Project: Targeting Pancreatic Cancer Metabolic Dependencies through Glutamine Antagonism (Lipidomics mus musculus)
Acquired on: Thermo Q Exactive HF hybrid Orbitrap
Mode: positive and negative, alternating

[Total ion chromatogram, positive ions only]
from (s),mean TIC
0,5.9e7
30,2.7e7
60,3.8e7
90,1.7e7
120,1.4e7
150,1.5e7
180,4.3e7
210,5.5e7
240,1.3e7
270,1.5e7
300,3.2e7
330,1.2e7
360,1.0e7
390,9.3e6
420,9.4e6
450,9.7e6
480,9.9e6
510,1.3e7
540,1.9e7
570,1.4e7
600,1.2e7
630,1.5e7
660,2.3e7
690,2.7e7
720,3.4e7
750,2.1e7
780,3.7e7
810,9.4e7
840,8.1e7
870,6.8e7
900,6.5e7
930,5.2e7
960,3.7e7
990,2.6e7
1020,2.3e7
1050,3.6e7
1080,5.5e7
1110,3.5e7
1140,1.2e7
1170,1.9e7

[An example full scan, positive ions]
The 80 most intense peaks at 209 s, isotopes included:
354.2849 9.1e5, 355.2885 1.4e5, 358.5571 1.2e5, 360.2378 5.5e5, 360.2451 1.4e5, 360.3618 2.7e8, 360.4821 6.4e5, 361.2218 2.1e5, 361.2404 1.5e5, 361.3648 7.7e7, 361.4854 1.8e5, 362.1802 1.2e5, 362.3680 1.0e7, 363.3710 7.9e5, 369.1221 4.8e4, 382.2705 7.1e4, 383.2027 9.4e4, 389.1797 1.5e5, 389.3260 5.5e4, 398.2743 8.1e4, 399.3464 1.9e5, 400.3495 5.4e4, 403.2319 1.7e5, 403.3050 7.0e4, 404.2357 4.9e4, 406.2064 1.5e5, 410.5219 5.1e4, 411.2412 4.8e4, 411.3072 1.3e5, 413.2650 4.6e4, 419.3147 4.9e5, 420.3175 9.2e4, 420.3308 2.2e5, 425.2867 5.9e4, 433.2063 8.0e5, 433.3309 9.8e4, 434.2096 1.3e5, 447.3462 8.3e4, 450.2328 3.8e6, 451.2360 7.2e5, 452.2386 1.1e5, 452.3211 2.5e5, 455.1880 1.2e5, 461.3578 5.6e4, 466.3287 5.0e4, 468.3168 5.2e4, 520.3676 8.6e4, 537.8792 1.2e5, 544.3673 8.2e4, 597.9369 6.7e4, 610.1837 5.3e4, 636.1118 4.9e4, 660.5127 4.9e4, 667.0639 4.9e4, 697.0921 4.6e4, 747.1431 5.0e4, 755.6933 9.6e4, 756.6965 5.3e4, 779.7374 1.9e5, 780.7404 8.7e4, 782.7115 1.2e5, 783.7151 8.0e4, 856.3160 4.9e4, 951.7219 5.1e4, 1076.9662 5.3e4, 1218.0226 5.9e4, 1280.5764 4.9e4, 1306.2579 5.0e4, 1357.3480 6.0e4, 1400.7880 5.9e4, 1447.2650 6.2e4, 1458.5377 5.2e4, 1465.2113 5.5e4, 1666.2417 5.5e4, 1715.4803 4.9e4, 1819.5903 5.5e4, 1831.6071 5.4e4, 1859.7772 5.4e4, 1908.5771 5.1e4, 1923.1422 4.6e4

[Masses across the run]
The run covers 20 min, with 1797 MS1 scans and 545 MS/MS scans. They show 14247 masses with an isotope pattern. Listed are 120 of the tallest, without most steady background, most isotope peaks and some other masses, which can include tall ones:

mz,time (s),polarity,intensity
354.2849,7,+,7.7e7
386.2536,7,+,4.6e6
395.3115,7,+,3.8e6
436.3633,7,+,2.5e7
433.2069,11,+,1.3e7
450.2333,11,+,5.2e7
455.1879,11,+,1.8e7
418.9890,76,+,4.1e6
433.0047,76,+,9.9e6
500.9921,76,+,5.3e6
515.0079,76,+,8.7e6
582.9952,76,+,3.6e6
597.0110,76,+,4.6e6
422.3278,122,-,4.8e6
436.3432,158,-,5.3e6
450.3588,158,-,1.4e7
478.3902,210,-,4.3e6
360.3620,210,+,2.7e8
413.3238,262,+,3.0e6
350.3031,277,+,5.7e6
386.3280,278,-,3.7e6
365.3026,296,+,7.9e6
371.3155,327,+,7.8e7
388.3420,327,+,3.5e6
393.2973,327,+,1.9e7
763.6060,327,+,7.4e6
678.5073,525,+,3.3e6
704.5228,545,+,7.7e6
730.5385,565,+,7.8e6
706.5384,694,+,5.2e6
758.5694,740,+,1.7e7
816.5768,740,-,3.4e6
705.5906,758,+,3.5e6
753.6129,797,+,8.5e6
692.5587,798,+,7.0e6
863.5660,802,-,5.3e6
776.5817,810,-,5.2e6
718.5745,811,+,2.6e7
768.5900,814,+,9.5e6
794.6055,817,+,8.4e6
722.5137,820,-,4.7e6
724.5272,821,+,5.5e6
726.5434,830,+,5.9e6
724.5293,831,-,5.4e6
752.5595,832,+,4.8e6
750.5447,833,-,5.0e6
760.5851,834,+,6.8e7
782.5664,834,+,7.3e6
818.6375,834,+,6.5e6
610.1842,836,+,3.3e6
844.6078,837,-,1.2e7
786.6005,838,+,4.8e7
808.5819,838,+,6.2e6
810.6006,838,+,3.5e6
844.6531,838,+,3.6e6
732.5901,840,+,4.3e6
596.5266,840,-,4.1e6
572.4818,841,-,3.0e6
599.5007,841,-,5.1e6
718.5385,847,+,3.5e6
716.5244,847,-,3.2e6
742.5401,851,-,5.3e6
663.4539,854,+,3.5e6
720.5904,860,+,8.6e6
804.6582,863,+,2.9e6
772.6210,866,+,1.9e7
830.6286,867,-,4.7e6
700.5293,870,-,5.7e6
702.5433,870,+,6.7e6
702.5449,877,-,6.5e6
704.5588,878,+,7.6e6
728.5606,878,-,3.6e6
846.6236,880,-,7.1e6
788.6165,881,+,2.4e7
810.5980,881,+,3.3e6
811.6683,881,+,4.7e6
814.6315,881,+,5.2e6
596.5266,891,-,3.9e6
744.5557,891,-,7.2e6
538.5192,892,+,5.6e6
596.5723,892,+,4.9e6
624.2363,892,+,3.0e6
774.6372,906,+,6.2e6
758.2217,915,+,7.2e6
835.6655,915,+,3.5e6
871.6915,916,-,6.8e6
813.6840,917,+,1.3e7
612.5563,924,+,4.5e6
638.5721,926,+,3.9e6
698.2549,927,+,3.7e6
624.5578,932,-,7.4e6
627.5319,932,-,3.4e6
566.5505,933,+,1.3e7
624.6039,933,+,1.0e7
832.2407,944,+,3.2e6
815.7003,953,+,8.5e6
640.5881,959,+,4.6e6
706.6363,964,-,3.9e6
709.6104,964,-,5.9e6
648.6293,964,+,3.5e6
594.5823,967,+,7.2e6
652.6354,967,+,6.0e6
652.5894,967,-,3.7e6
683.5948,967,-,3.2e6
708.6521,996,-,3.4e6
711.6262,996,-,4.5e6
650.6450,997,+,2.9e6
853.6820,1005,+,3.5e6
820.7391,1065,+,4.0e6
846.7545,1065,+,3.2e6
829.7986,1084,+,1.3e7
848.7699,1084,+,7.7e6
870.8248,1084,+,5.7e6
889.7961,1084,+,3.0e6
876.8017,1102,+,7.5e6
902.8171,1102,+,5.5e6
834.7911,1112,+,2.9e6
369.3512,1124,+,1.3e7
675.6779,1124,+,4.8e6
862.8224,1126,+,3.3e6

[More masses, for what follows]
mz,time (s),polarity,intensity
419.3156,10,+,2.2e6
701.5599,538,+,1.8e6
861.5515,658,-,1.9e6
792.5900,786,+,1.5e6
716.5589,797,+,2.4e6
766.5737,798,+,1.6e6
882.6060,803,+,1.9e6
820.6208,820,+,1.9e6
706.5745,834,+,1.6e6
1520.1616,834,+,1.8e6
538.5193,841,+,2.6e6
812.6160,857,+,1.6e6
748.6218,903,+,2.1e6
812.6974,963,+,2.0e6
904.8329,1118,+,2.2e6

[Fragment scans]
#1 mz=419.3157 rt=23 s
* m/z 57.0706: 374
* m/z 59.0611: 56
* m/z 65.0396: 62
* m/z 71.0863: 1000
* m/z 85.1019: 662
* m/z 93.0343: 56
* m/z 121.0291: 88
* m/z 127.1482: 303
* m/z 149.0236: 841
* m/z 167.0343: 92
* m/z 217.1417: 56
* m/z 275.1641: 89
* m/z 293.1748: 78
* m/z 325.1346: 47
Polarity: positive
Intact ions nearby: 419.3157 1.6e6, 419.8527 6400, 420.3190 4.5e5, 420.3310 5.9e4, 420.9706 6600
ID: Level 2: Bis(3,5,5-trimethylhexyl) phthalate | C26H42O4 | [M+H]+ | CC(CCOC(=O)c1ccccc1C(=O)OCCC(C)CC(C)(C)C)CC(C)(C)C Regioisomers cannot be ruled out by MS2.
Peak formulas, by exact mass:
167.0343 C8H7O4+
149.0236 C8H5O3+
127.1482 C9H19+
85.1019 C6H13+
71.0863 C5H11+
57.0706 C4H9+

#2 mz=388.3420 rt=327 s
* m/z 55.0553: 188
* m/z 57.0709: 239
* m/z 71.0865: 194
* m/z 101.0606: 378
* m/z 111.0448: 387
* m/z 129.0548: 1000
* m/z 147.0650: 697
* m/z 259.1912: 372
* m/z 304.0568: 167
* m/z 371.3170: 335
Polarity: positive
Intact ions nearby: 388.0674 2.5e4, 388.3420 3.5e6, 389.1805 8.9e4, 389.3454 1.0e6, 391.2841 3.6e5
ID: Likely Di(2-ethylhexyl) adipate, CCCCC(CC)COC(=O)CCCCC(=O)OCC(CC)CCCC (C22H42O4, [M+NH4]+). (p = 0.90). Likely class: Fatty Acyls.
Possible structures for C22H42O4 [M+NH4]+ (probability):
Di(2-ethylhexyl) adipate, CCCCC(CC)COC(=O)CCCCC(=O)OCC(CC)CCCC, p=0.90
something else, p=0.10
Peak formulas, by exact mass:
371.3170 C22H43O4+ (NH3 lost)
259.1912 C14H27O4+ (piece *OC(=O)CCCCC(=O)OCC(CC)CCCC)
129.0548 C6H9O3+
111.0448 C6H7O2+
101.0606 C5H9O2+
71.0865 C5H11+
57.0709 C4H9+ (piece *CCCC)
55.0553 C4H7+

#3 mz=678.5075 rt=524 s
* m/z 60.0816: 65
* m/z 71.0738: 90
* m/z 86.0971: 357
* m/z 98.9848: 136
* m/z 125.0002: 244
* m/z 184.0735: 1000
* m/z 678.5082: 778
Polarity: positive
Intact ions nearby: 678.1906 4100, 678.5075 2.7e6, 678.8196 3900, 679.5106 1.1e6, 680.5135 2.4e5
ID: Lipid: PC 28:0 (C36H72NO8P, [M+H]+).
Peak formulas, by exact mass:
678.5082 C36H73NO8P+ precursor
184.0735 C5H15NO4P+
125.0002 C2H6O4P+
98.9848 H4O4P+
86.0971 C5H12N+
60.0816 C3H10N+

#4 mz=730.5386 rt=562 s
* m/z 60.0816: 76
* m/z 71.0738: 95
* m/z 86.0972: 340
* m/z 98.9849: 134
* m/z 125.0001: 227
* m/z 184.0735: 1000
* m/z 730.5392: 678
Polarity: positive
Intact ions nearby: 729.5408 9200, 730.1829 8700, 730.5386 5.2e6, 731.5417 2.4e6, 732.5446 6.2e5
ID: phosphatidylcholine; PC 32:2; C40H76NO8P; [M+H]+.
Peak formulas, by exact mass:
730.5392 C40H77NO8P+ precursor
184.0735 C5H15NO4P+
125.0001 C2H6O4P+
98.9849 H4O4P+
86.0972 C5H12N+
60.0816 C3H10N+

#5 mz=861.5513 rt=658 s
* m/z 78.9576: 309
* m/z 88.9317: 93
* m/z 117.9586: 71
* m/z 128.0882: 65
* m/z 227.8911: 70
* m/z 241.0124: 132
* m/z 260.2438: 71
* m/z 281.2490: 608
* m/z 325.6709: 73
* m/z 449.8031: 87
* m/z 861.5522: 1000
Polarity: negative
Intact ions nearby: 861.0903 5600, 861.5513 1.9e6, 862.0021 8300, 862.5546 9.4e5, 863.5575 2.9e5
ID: phosphatidylinositol; PI 18:1_18:1; C45H83O13P; [M-H]-.
Peak formulas, by exact mass:
861.5522 C45H82O13P- precursor
241.0124 C6H10O8P-

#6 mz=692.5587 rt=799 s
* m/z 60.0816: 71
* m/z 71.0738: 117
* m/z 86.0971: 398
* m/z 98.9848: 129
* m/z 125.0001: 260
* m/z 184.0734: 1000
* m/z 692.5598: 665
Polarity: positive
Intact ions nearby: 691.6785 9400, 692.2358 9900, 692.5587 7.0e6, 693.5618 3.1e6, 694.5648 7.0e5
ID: [M+H]+ of PC O-30:0, C38H78NO7P (rule-based lipid annotation).
Peak formulas, by exact mass:
692.5598 C38H79NO7P+ precursor
125.0001 C2H6O4P+
98.9848 H4O4P+
86.0971 C5H12N+
60.0816 C3H10N+

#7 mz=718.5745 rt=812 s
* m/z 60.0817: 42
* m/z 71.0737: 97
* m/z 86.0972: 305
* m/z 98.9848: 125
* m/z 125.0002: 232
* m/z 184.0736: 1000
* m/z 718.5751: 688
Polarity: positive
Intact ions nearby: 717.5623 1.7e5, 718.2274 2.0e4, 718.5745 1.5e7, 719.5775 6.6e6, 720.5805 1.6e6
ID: ether phosphatidylcholine; PC O-32:1; C40H80NO7P; [M+H]+.
Peak formulas, by exact mass:
718.5751 C40H81NO7P+ precursor
184.0736 C5H15NO4P+
125.0002 C2H6O4P+
98.9848 H4O4P+
86.0972 C5H12N+
60.0817 C3H10N+

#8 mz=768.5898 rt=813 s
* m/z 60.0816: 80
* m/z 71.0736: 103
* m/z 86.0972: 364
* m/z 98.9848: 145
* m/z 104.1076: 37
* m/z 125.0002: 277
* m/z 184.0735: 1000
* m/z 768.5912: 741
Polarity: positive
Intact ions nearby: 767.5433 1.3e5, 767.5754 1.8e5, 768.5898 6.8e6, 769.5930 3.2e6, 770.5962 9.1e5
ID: Lipid: PC O-36:4 (C44H82NO7P, [M+H]+).
Peak formulas, by exact mass:
768.5912 C44H83NO7P+ precursor
184.0735 C5H15NO4P+
125.0002 C2H6O4P+
98.9848 H4O4P+
86.0972 C5H12N+
60.0816 C3H10N+

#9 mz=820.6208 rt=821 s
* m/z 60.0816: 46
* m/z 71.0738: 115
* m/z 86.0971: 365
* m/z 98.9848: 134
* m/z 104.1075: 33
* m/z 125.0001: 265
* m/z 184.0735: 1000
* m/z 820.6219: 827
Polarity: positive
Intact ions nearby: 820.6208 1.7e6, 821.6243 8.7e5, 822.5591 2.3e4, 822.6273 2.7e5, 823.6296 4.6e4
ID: Level 3: PC O-40:6 | C48H86NO7P | [M+H]+.
Peak formulas, by exact mass:
820.6219 C48H87NO7P+ precursor
184.0735 C5H15NO4P+
125.0001 C2H6O4P+
98.9848 H4O4P+
86.0971 C5H12N+
60.0816 C3H10N+

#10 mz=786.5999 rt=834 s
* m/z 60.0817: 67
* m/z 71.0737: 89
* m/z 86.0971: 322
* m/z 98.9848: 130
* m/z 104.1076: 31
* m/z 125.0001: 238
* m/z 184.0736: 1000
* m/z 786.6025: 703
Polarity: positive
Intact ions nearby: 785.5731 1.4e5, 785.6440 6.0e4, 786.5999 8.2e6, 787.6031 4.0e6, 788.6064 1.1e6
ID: phosphatidylcholine; PC 36:2; C44H84NO8P; [M+H]+.
Peak formulas, by exact mass:
786.6025 C44H85NO8P+ precursor
184.0736 C5H15NO4P+
125.0001 C2H6O4P+
98.9848 H4O4P+
86.0971 C5H12N+
60.0817 C3H10N+

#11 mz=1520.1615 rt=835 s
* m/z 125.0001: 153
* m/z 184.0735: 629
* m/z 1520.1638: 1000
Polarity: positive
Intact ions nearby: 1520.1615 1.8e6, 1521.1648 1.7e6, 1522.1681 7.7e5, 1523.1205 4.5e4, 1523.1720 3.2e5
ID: Tentatively the lipid PC 34:1 (C42H82NO8P, [2M+H]+). Another ion of the same compound would help confirm this. (p = 0.56).
Peak formulas, by exact mass:
1520.1638 C84H165N2O16P2+ precursor
184.0735 C5H15NO4P+
125.0001 C2H6O4P+

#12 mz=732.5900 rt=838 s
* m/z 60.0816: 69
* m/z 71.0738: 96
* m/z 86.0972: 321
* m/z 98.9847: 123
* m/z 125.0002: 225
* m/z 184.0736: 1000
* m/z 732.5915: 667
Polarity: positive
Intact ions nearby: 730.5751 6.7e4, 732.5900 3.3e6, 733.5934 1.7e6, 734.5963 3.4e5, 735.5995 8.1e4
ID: ether phosphatidylcholine; PC O-33:1; C41H82NO7P; [M+H]+.
Peak formulas, by exact mass:
732.5915 C41H83NO7P+ precursor
184.0736 C5H15NO4P+
125.0002 C2H6O4P+
98.9847 H4O4P+
86.0972 C5H12N+
60.0816 C3H10N+

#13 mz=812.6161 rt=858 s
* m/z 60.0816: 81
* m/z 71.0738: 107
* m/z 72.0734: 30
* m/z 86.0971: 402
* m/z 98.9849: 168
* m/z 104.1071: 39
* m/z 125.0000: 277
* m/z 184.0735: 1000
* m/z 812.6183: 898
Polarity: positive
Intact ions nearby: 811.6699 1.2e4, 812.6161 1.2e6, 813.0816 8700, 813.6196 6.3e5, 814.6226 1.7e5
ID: [M+H]+ of PC 38:3, C46H86NO8P (rule-based lipid annotation).
Peak formulas, by exact mass:
812.6183 C46H87NO8P+ precursor
184.0735 C5H15NO4P+
125.0000 C2H6O4P+
98.9849 H4O4P+
86.0971 C5H12N+
60.0816 C3H10N+

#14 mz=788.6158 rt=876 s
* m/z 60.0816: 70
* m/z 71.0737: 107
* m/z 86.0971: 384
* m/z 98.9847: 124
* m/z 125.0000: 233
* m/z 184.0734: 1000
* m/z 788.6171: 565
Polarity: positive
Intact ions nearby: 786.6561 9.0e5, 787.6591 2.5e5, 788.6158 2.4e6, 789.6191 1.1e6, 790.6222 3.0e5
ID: Level 3: PC 36:1 | C44H86NO8P | [M+H]+. Only the total of carbons and double bonds is known.
Peak formulas, by exact mass:
788.6171 C44H87NO8P+ precursor
125.0000 C2H6O4P+
98.9847 H4O4P+
86.0971 C5H12N+
60.0816 C3H10N+

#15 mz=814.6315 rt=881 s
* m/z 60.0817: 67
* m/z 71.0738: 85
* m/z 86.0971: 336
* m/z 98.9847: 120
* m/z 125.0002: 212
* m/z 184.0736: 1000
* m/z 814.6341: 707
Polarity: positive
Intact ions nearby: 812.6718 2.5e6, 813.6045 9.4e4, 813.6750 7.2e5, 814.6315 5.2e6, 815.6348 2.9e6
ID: Fragments are those of a phosphatidylcholine. Mass fits PC 38:2, C46H88NO8P, as [M+H]+.
Peak formulas, by exact mass:
814.6341 C46H89NO8P+ precursor
184.0736 C5H15NO4P+
125.0002 C2H6O4P+
98.9847 H4O4P+
86.0971 C5H12N+
60.0817 C3H10N+

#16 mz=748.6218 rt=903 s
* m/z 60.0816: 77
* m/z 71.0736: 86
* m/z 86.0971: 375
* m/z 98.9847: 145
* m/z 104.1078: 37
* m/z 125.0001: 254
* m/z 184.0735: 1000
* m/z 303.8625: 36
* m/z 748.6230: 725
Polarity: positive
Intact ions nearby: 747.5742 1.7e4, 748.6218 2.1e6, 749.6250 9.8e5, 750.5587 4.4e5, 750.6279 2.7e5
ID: ether phosphatidylcholine; PC O-34:0; C42H86NO7P; [M+H]+. Only the total of carbons and double bonds is known.
Peak formulas, by exact mass:
748.6230 C42H87NO7P+ precursor
184.0735 C5H15NO4P+
125.0001 C2H6O4P+
98.9847 H4O4P+
86.0971 C5H12N+
60.0816 C3H10N+

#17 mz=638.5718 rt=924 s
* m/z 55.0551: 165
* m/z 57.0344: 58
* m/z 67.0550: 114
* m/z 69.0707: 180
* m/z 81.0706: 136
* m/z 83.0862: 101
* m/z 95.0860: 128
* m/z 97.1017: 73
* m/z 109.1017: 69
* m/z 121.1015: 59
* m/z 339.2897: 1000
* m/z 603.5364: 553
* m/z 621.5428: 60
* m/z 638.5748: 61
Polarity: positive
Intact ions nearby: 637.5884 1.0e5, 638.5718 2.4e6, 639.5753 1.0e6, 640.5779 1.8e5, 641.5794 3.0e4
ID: diacylglycerol; DG 18:1_18:1; C39H72O5; [M+NH4]+.
Peak formulas, by exact mass:
638.5748 C39H76NO5+ precursor
121.1015 C9H13+
109.1017 C8H13+
97.1017 C7H13+
95.0860 C7H11+
83.0862 C6H11+
81.0706 C6H9+
69.0707 C5H9+
67.0550 C5H7+
57.0344 C3H5O+
55.0551 C4H7+

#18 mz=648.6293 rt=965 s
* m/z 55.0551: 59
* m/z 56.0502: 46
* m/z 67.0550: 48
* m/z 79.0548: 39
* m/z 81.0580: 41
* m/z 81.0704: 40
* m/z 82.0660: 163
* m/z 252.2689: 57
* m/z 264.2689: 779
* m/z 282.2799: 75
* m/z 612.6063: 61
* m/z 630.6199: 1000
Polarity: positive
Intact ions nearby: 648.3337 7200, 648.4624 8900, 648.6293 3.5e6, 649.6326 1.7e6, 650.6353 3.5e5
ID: The fragments point to ceramide: Cer 18:1;O2/24:1, C42H81NO3, [M+H]+. Double-bond positions are not determined.
Peak formulas, by exact mass:
282.2799 C18H36NO+
82.0660 C5H8N+
81.0704 C6H9+
67.0550 C5H7+
56.0502 C3H6N+
55.0551 C4H7+

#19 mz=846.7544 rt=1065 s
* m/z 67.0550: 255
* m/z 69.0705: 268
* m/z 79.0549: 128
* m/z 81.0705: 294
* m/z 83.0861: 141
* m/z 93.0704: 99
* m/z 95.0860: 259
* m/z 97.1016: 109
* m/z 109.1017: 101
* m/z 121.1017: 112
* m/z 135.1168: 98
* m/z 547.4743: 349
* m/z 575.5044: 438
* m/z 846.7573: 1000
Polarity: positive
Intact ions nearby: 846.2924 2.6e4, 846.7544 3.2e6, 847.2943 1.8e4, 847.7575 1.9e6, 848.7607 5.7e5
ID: [M+NH4]+ of TG 50:3, C53H96O6 (rule-based lipid annotation).
Peak formulas, by exact mass:
846.7573 C53H100NO6+ precursor
547.4743 C35H63O4+
135.1168 C10H15+
121.1017 C9H13+
109.1017 C8H13+
97.1016 C7H13+
95.0860 C7H11+
93.0704 C7H9+
83.0861 C6H11+
81.0705 C6H9+
79.0549 C6H7+
69.0705 C5H9+
67.0550 C5H7+

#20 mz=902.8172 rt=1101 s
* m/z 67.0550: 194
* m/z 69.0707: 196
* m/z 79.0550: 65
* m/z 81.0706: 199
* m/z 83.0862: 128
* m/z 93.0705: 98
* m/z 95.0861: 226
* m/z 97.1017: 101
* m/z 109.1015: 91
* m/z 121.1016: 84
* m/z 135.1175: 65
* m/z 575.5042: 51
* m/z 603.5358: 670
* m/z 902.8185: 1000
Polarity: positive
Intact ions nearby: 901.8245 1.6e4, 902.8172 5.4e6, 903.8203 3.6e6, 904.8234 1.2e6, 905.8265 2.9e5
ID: Level 3: TG 54:3 | C57H104O6 | [M+NH4]+. Sum composition; the individual chains are not resolved.
Peak formulas, by exact mass:
902.8185 C57H108NO6+ precursor
135.1175 C10H15+
121.1016 C9H13+
109.1015 C8H13+
97.1017 C7H13+
95.0861 C7H11+
93.0705 C7H9+
83.0862 C6H11+
81.0706 C6H9+
79.0550 C6H7+
69.0707 C5H9+
67.0550 C5H7+

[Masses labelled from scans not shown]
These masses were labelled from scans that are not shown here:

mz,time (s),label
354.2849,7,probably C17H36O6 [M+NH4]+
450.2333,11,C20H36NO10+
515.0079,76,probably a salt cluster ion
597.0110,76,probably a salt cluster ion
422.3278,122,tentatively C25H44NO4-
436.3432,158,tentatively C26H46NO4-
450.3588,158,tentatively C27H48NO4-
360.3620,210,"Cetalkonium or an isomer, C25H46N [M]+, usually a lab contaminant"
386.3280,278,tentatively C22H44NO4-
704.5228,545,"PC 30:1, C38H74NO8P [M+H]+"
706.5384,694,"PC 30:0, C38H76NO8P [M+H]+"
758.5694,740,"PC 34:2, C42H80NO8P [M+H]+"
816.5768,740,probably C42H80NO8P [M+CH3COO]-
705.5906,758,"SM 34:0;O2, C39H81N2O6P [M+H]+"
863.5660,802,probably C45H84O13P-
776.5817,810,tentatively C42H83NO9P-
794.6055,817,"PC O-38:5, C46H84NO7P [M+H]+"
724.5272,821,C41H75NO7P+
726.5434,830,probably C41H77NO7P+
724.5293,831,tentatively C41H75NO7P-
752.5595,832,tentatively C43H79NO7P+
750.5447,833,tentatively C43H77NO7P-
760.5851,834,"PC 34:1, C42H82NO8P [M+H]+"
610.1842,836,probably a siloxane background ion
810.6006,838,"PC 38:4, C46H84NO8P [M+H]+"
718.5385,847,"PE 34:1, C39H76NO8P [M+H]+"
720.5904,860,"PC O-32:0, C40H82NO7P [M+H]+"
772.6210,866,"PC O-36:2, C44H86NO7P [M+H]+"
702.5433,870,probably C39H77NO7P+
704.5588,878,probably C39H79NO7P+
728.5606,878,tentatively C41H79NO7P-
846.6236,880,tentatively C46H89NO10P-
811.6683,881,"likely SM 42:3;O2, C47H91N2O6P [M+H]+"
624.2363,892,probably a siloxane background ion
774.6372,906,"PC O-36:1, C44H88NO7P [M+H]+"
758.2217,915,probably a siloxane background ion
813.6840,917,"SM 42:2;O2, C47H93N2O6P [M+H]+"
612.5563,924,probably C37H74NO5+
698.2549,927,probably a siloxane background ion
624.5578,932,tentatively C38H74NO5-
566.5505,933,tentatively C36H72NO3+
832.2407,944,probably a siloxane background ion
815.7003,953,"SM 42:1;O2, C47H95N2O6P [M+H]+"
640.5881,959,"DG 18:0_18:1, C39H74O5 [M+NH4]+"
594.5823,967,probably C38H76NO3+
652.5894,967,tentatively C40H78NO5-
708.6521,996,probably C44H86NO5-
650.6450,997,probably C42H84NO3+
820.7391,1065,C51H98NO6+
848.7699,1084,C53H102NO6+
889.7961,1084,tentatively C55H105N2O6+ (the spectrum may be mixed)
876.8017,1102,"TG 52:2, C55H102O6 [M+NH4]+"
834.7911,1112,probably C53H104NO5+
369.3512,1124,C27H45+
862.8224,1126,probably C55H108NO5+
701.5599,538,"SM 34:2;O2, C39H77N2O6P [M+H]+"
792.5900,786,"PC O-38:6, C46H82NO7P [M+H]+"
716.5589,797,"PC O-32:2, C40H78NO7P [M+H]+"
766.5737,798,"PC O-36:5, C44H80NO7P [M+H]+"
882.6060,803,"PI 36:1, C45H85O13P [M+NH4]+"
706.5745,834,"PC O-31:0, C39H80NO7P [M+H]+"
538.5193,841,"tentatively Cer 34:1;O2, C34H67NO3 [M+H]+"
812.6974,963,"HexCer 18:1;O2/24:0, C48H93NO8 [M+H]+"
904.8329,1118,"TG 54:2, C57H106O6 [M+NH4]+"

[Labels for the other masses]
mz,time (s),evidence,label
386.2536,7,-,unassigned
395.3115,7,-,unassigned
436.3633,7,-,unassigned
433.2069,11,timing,probably [M+H]+ of the molecule that gives 450.2333 (C20H32O10)
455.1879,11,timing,probably [M+Na]+ of the molecule that gives 450.2333 (C20H32O10)
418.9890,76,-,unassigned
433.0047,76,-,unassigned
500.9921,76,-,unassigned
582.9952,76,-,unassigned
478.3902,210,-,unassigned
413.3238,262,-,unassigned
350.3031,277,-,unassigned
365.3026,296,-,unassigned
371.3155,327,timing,"probably [M+H]+ of the molecule that gives 388.3420 (likely Di(2-ethylhexyl) adipate), usually a lab contaminant"
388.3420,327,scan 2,"likely Di(2-ethylhexyl) adipate, C22H42O4 [M+NH4]+, usually a lab contaminant"
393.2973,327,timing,"probably [M+Na]+ of the molecule that gives 388.3420 (likely Di(2-ethylhexyl) adipate), usually a lab contaminant"
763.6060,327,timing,"probably [2M+Na]+ of the molecule that gives 388.3420 (likely Di(2-ethylhexyl) adipate), usually a lab contaminant"
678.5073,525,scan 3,"PC 28:0, C36H72NO8P [M+H]+"
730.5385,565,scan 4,"PC 32:2, C40H76NO8P [M+H]+"
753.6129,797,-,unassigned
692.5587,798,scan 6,"PC O-30:0, C38H78NO7P [M+H]+"
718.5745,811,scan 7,"PC O-32:1, C40H80NO7P [M+H]+"
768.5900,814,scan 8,"PC O-36:4, C44H82NO7P [M+H]+"
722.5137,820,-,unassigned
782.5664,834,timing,probably [M+Na]+ of the molecule that gives 760.5851 (PC 34:1)
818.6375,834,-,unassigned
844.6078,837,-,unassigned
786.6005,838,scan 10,"PC 36:2, C44H84NO8P [M+H]+"
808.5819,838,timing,probably [M+Na]+ of the molecule that gives 786.6005 (PC 36:2)
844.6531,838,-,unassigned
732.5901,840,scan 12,"PC O-33:1, C41H82NO7P [M+H]+"
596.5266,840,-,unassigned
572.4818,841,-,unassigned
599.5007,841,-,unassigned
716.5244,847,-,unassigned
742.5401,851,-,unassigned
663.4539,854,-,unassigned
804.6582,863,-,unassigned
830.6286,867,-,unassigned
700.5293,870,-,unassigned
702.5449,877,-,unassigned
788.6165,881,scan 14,"PC 36:1, C44H86NO8P [M+H]+"
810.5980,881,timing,probably [M+Na]+ of the molecule that gives 788.6165 (PC 36:1)
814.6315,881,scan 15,"PC 38:2, C46H88NO8P [M+H]+"
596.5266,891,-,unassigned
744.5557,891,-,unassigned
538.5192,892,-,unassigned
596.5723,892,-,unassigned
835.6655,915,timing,probably [M+Na]+ of the molecule that gives 813.6840 (SM 42:2;O2)
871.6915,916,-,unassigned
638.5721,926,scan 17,"DG 18:1_18:1, C39H72O5 [M+NH4]+"
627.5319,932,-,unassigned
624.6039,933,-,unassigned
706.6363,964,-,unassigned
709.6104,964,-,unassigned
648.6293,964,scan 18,"Cer 18:1;O2/24:1, C42H81NO3 [M+H]+"
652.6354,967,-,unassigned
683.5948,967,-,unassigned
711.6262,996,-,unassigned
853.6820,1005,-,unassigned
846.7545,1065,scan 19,"TG 50:3, C53H96O6 [M+NH4]+"
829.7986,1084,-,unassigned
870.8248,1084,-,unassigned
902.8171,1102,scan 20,"TG 54:3, C57H104O6 [M+NH4]+"
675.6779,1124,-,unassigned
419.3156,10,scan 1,"putatively Bis(3,5,5-trimethylhexyl) phthalate or an isomer, C26H42O4 [M+H]+, usually a lab contaminant"
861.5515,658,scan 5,"PI 18:1_18:1, C45H83O13P [M-H]-"
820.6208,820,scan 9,"PC O-40:6, C48H86NO7P [M+H]+"
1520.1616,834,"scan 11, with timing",probably [2M+H]+ of the molecule that gives 760.5851 (PC 34:1)
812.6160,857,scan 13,"PC 38:3, C46H86NO8P [M+H]+"
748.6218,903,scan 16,"PC O-34:0, C42H86NO7P [M+H]+"

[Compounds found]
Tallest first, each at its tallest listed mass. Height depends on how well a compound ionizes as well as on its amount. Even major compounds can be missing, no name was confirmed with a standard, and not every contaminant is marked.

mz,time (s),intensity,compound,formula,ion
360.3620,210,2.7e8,"Cetalkonium or an isomer, usually a lab contaminant",C25H46N,[M]+
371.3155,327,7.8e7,"likely Di(2-ethylhexyl) adipate, usually a lab contaminant",C22H42O4,probably [M+H]+
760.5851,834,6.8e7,PC 34:1,C42H82NO8P,[M+H]+
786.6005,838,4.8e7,PC 36:2,C44H84NO8P,[M+H]+
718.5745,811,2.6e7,PC O-32:1,C40H80NO7P,[M+H]+
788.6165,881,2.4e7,PC 36:1,C44H86NO8P,[M+H]+
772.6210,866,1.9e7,PC O-36:2,C44H86NO7P,[M+H]+
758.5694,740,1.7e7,PC 34:2,C42H80NO8P,[M+H]+
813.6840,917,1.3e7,SM 42:2;O2,C47H93N2O6P,[M+H]+
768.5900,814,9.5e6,PC O-36:4,C44H82NO7P,[M+H]+
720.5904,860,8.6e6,PC O-32:0,C40H82NO7P,[M+H]+
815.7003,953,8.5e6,SM 42:1;O2,C47H95N2O6P,[M+H]+
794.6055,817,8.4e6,PC O-38:5,C46H84NO7P,[M+H]+
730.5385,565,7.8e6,PC 32:2,C40H76NO8P,[M+H]+
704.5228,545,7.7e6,PC 30:1,C38H74NO8P,[M+H]+
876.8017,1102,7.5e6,TG 52:2,C55H102O6,[M+NH4]+
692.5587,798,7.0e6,PC O-30:0,C38H78NO7P,[M+H]+
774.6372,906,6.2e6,PC O-36:1,C44H88NO7P,[M+H]+
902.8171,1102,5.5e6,TG 54:3,C57H104O6,[M+NH4]+
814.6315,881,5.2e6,PC 38:2,C46H88NO8P,[M+H]+
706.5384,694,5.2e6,PC 30:0,C38H76NO8P,[M+H]+
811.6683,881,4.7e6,likely SM 42:3;O2,C47H91N2O6P,[M+H]+
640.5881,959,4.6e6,DG 18:0_18:1,C39H74O5,[M+NH4]+
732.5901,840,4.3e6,PC O-33:1,C41H82NO7P,[M+H]+
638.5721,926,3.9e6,DG 18:1_18:1,C39H72O5,[M+NH4]+
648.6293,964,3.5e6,Cer 18:1;O2/24:1,C42H81NO3,[M+H]+
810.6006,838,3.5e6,PC 38:4,C46H84NO8P,[M+H]+
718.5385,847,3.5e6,PE 34:1,C39H76NO8P,[M+H]+
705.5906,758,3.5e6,SM 34:0;O2,C39H81N2O6P,[M+H]+
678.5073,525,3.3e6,PC 28:0,C36H72NO8P,[M+H]+
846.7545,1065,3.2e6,TG 50:3,C53H96O6,[M+NH4]+
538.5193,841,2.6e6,tentatively Cer 34:1;O2,C34H67NO3,[M+H]+
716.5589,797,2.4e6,PC O-32:2,C40H78NO7P,[M+H]+
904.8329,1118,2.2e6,TG 54:2,C57H106O6,[M+NH4]+
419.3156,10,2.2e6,"putatively Bis(3,5,5-trimethylhexyl) phthalate or an isomer, usually a lab contaminant",C26H42O4,[M+H]+
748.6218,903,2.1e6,PC O-34:0,C42H86NO7P,[M+H]+
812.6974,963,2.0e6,HexCer 18:1;O2/24:0,C48H93NO8,[M+H]+
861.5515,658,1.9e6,PI 18:1_18:1,C45H83O13P,[M-H]-
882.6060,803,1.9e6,PI 36:1,C45H85O13P,[M+NH4]+
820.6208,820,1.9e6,PC O-40:6,C48H86NO7P,[M+H]+
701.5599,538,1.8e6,SM 34:2;O2,C39H77N2O6P,[M+H]+
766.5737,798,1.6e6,PC O-36:5,C44H80NO7P,[M+H]+
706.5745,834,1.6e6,PC O-31:0,C39H80NO7P,[M+H]+
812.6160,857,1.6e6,PC 38:3,C46H86NO8P,[M+H]+
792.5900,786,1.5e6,PC O-38:6,C46H82NO7P,[M+H]+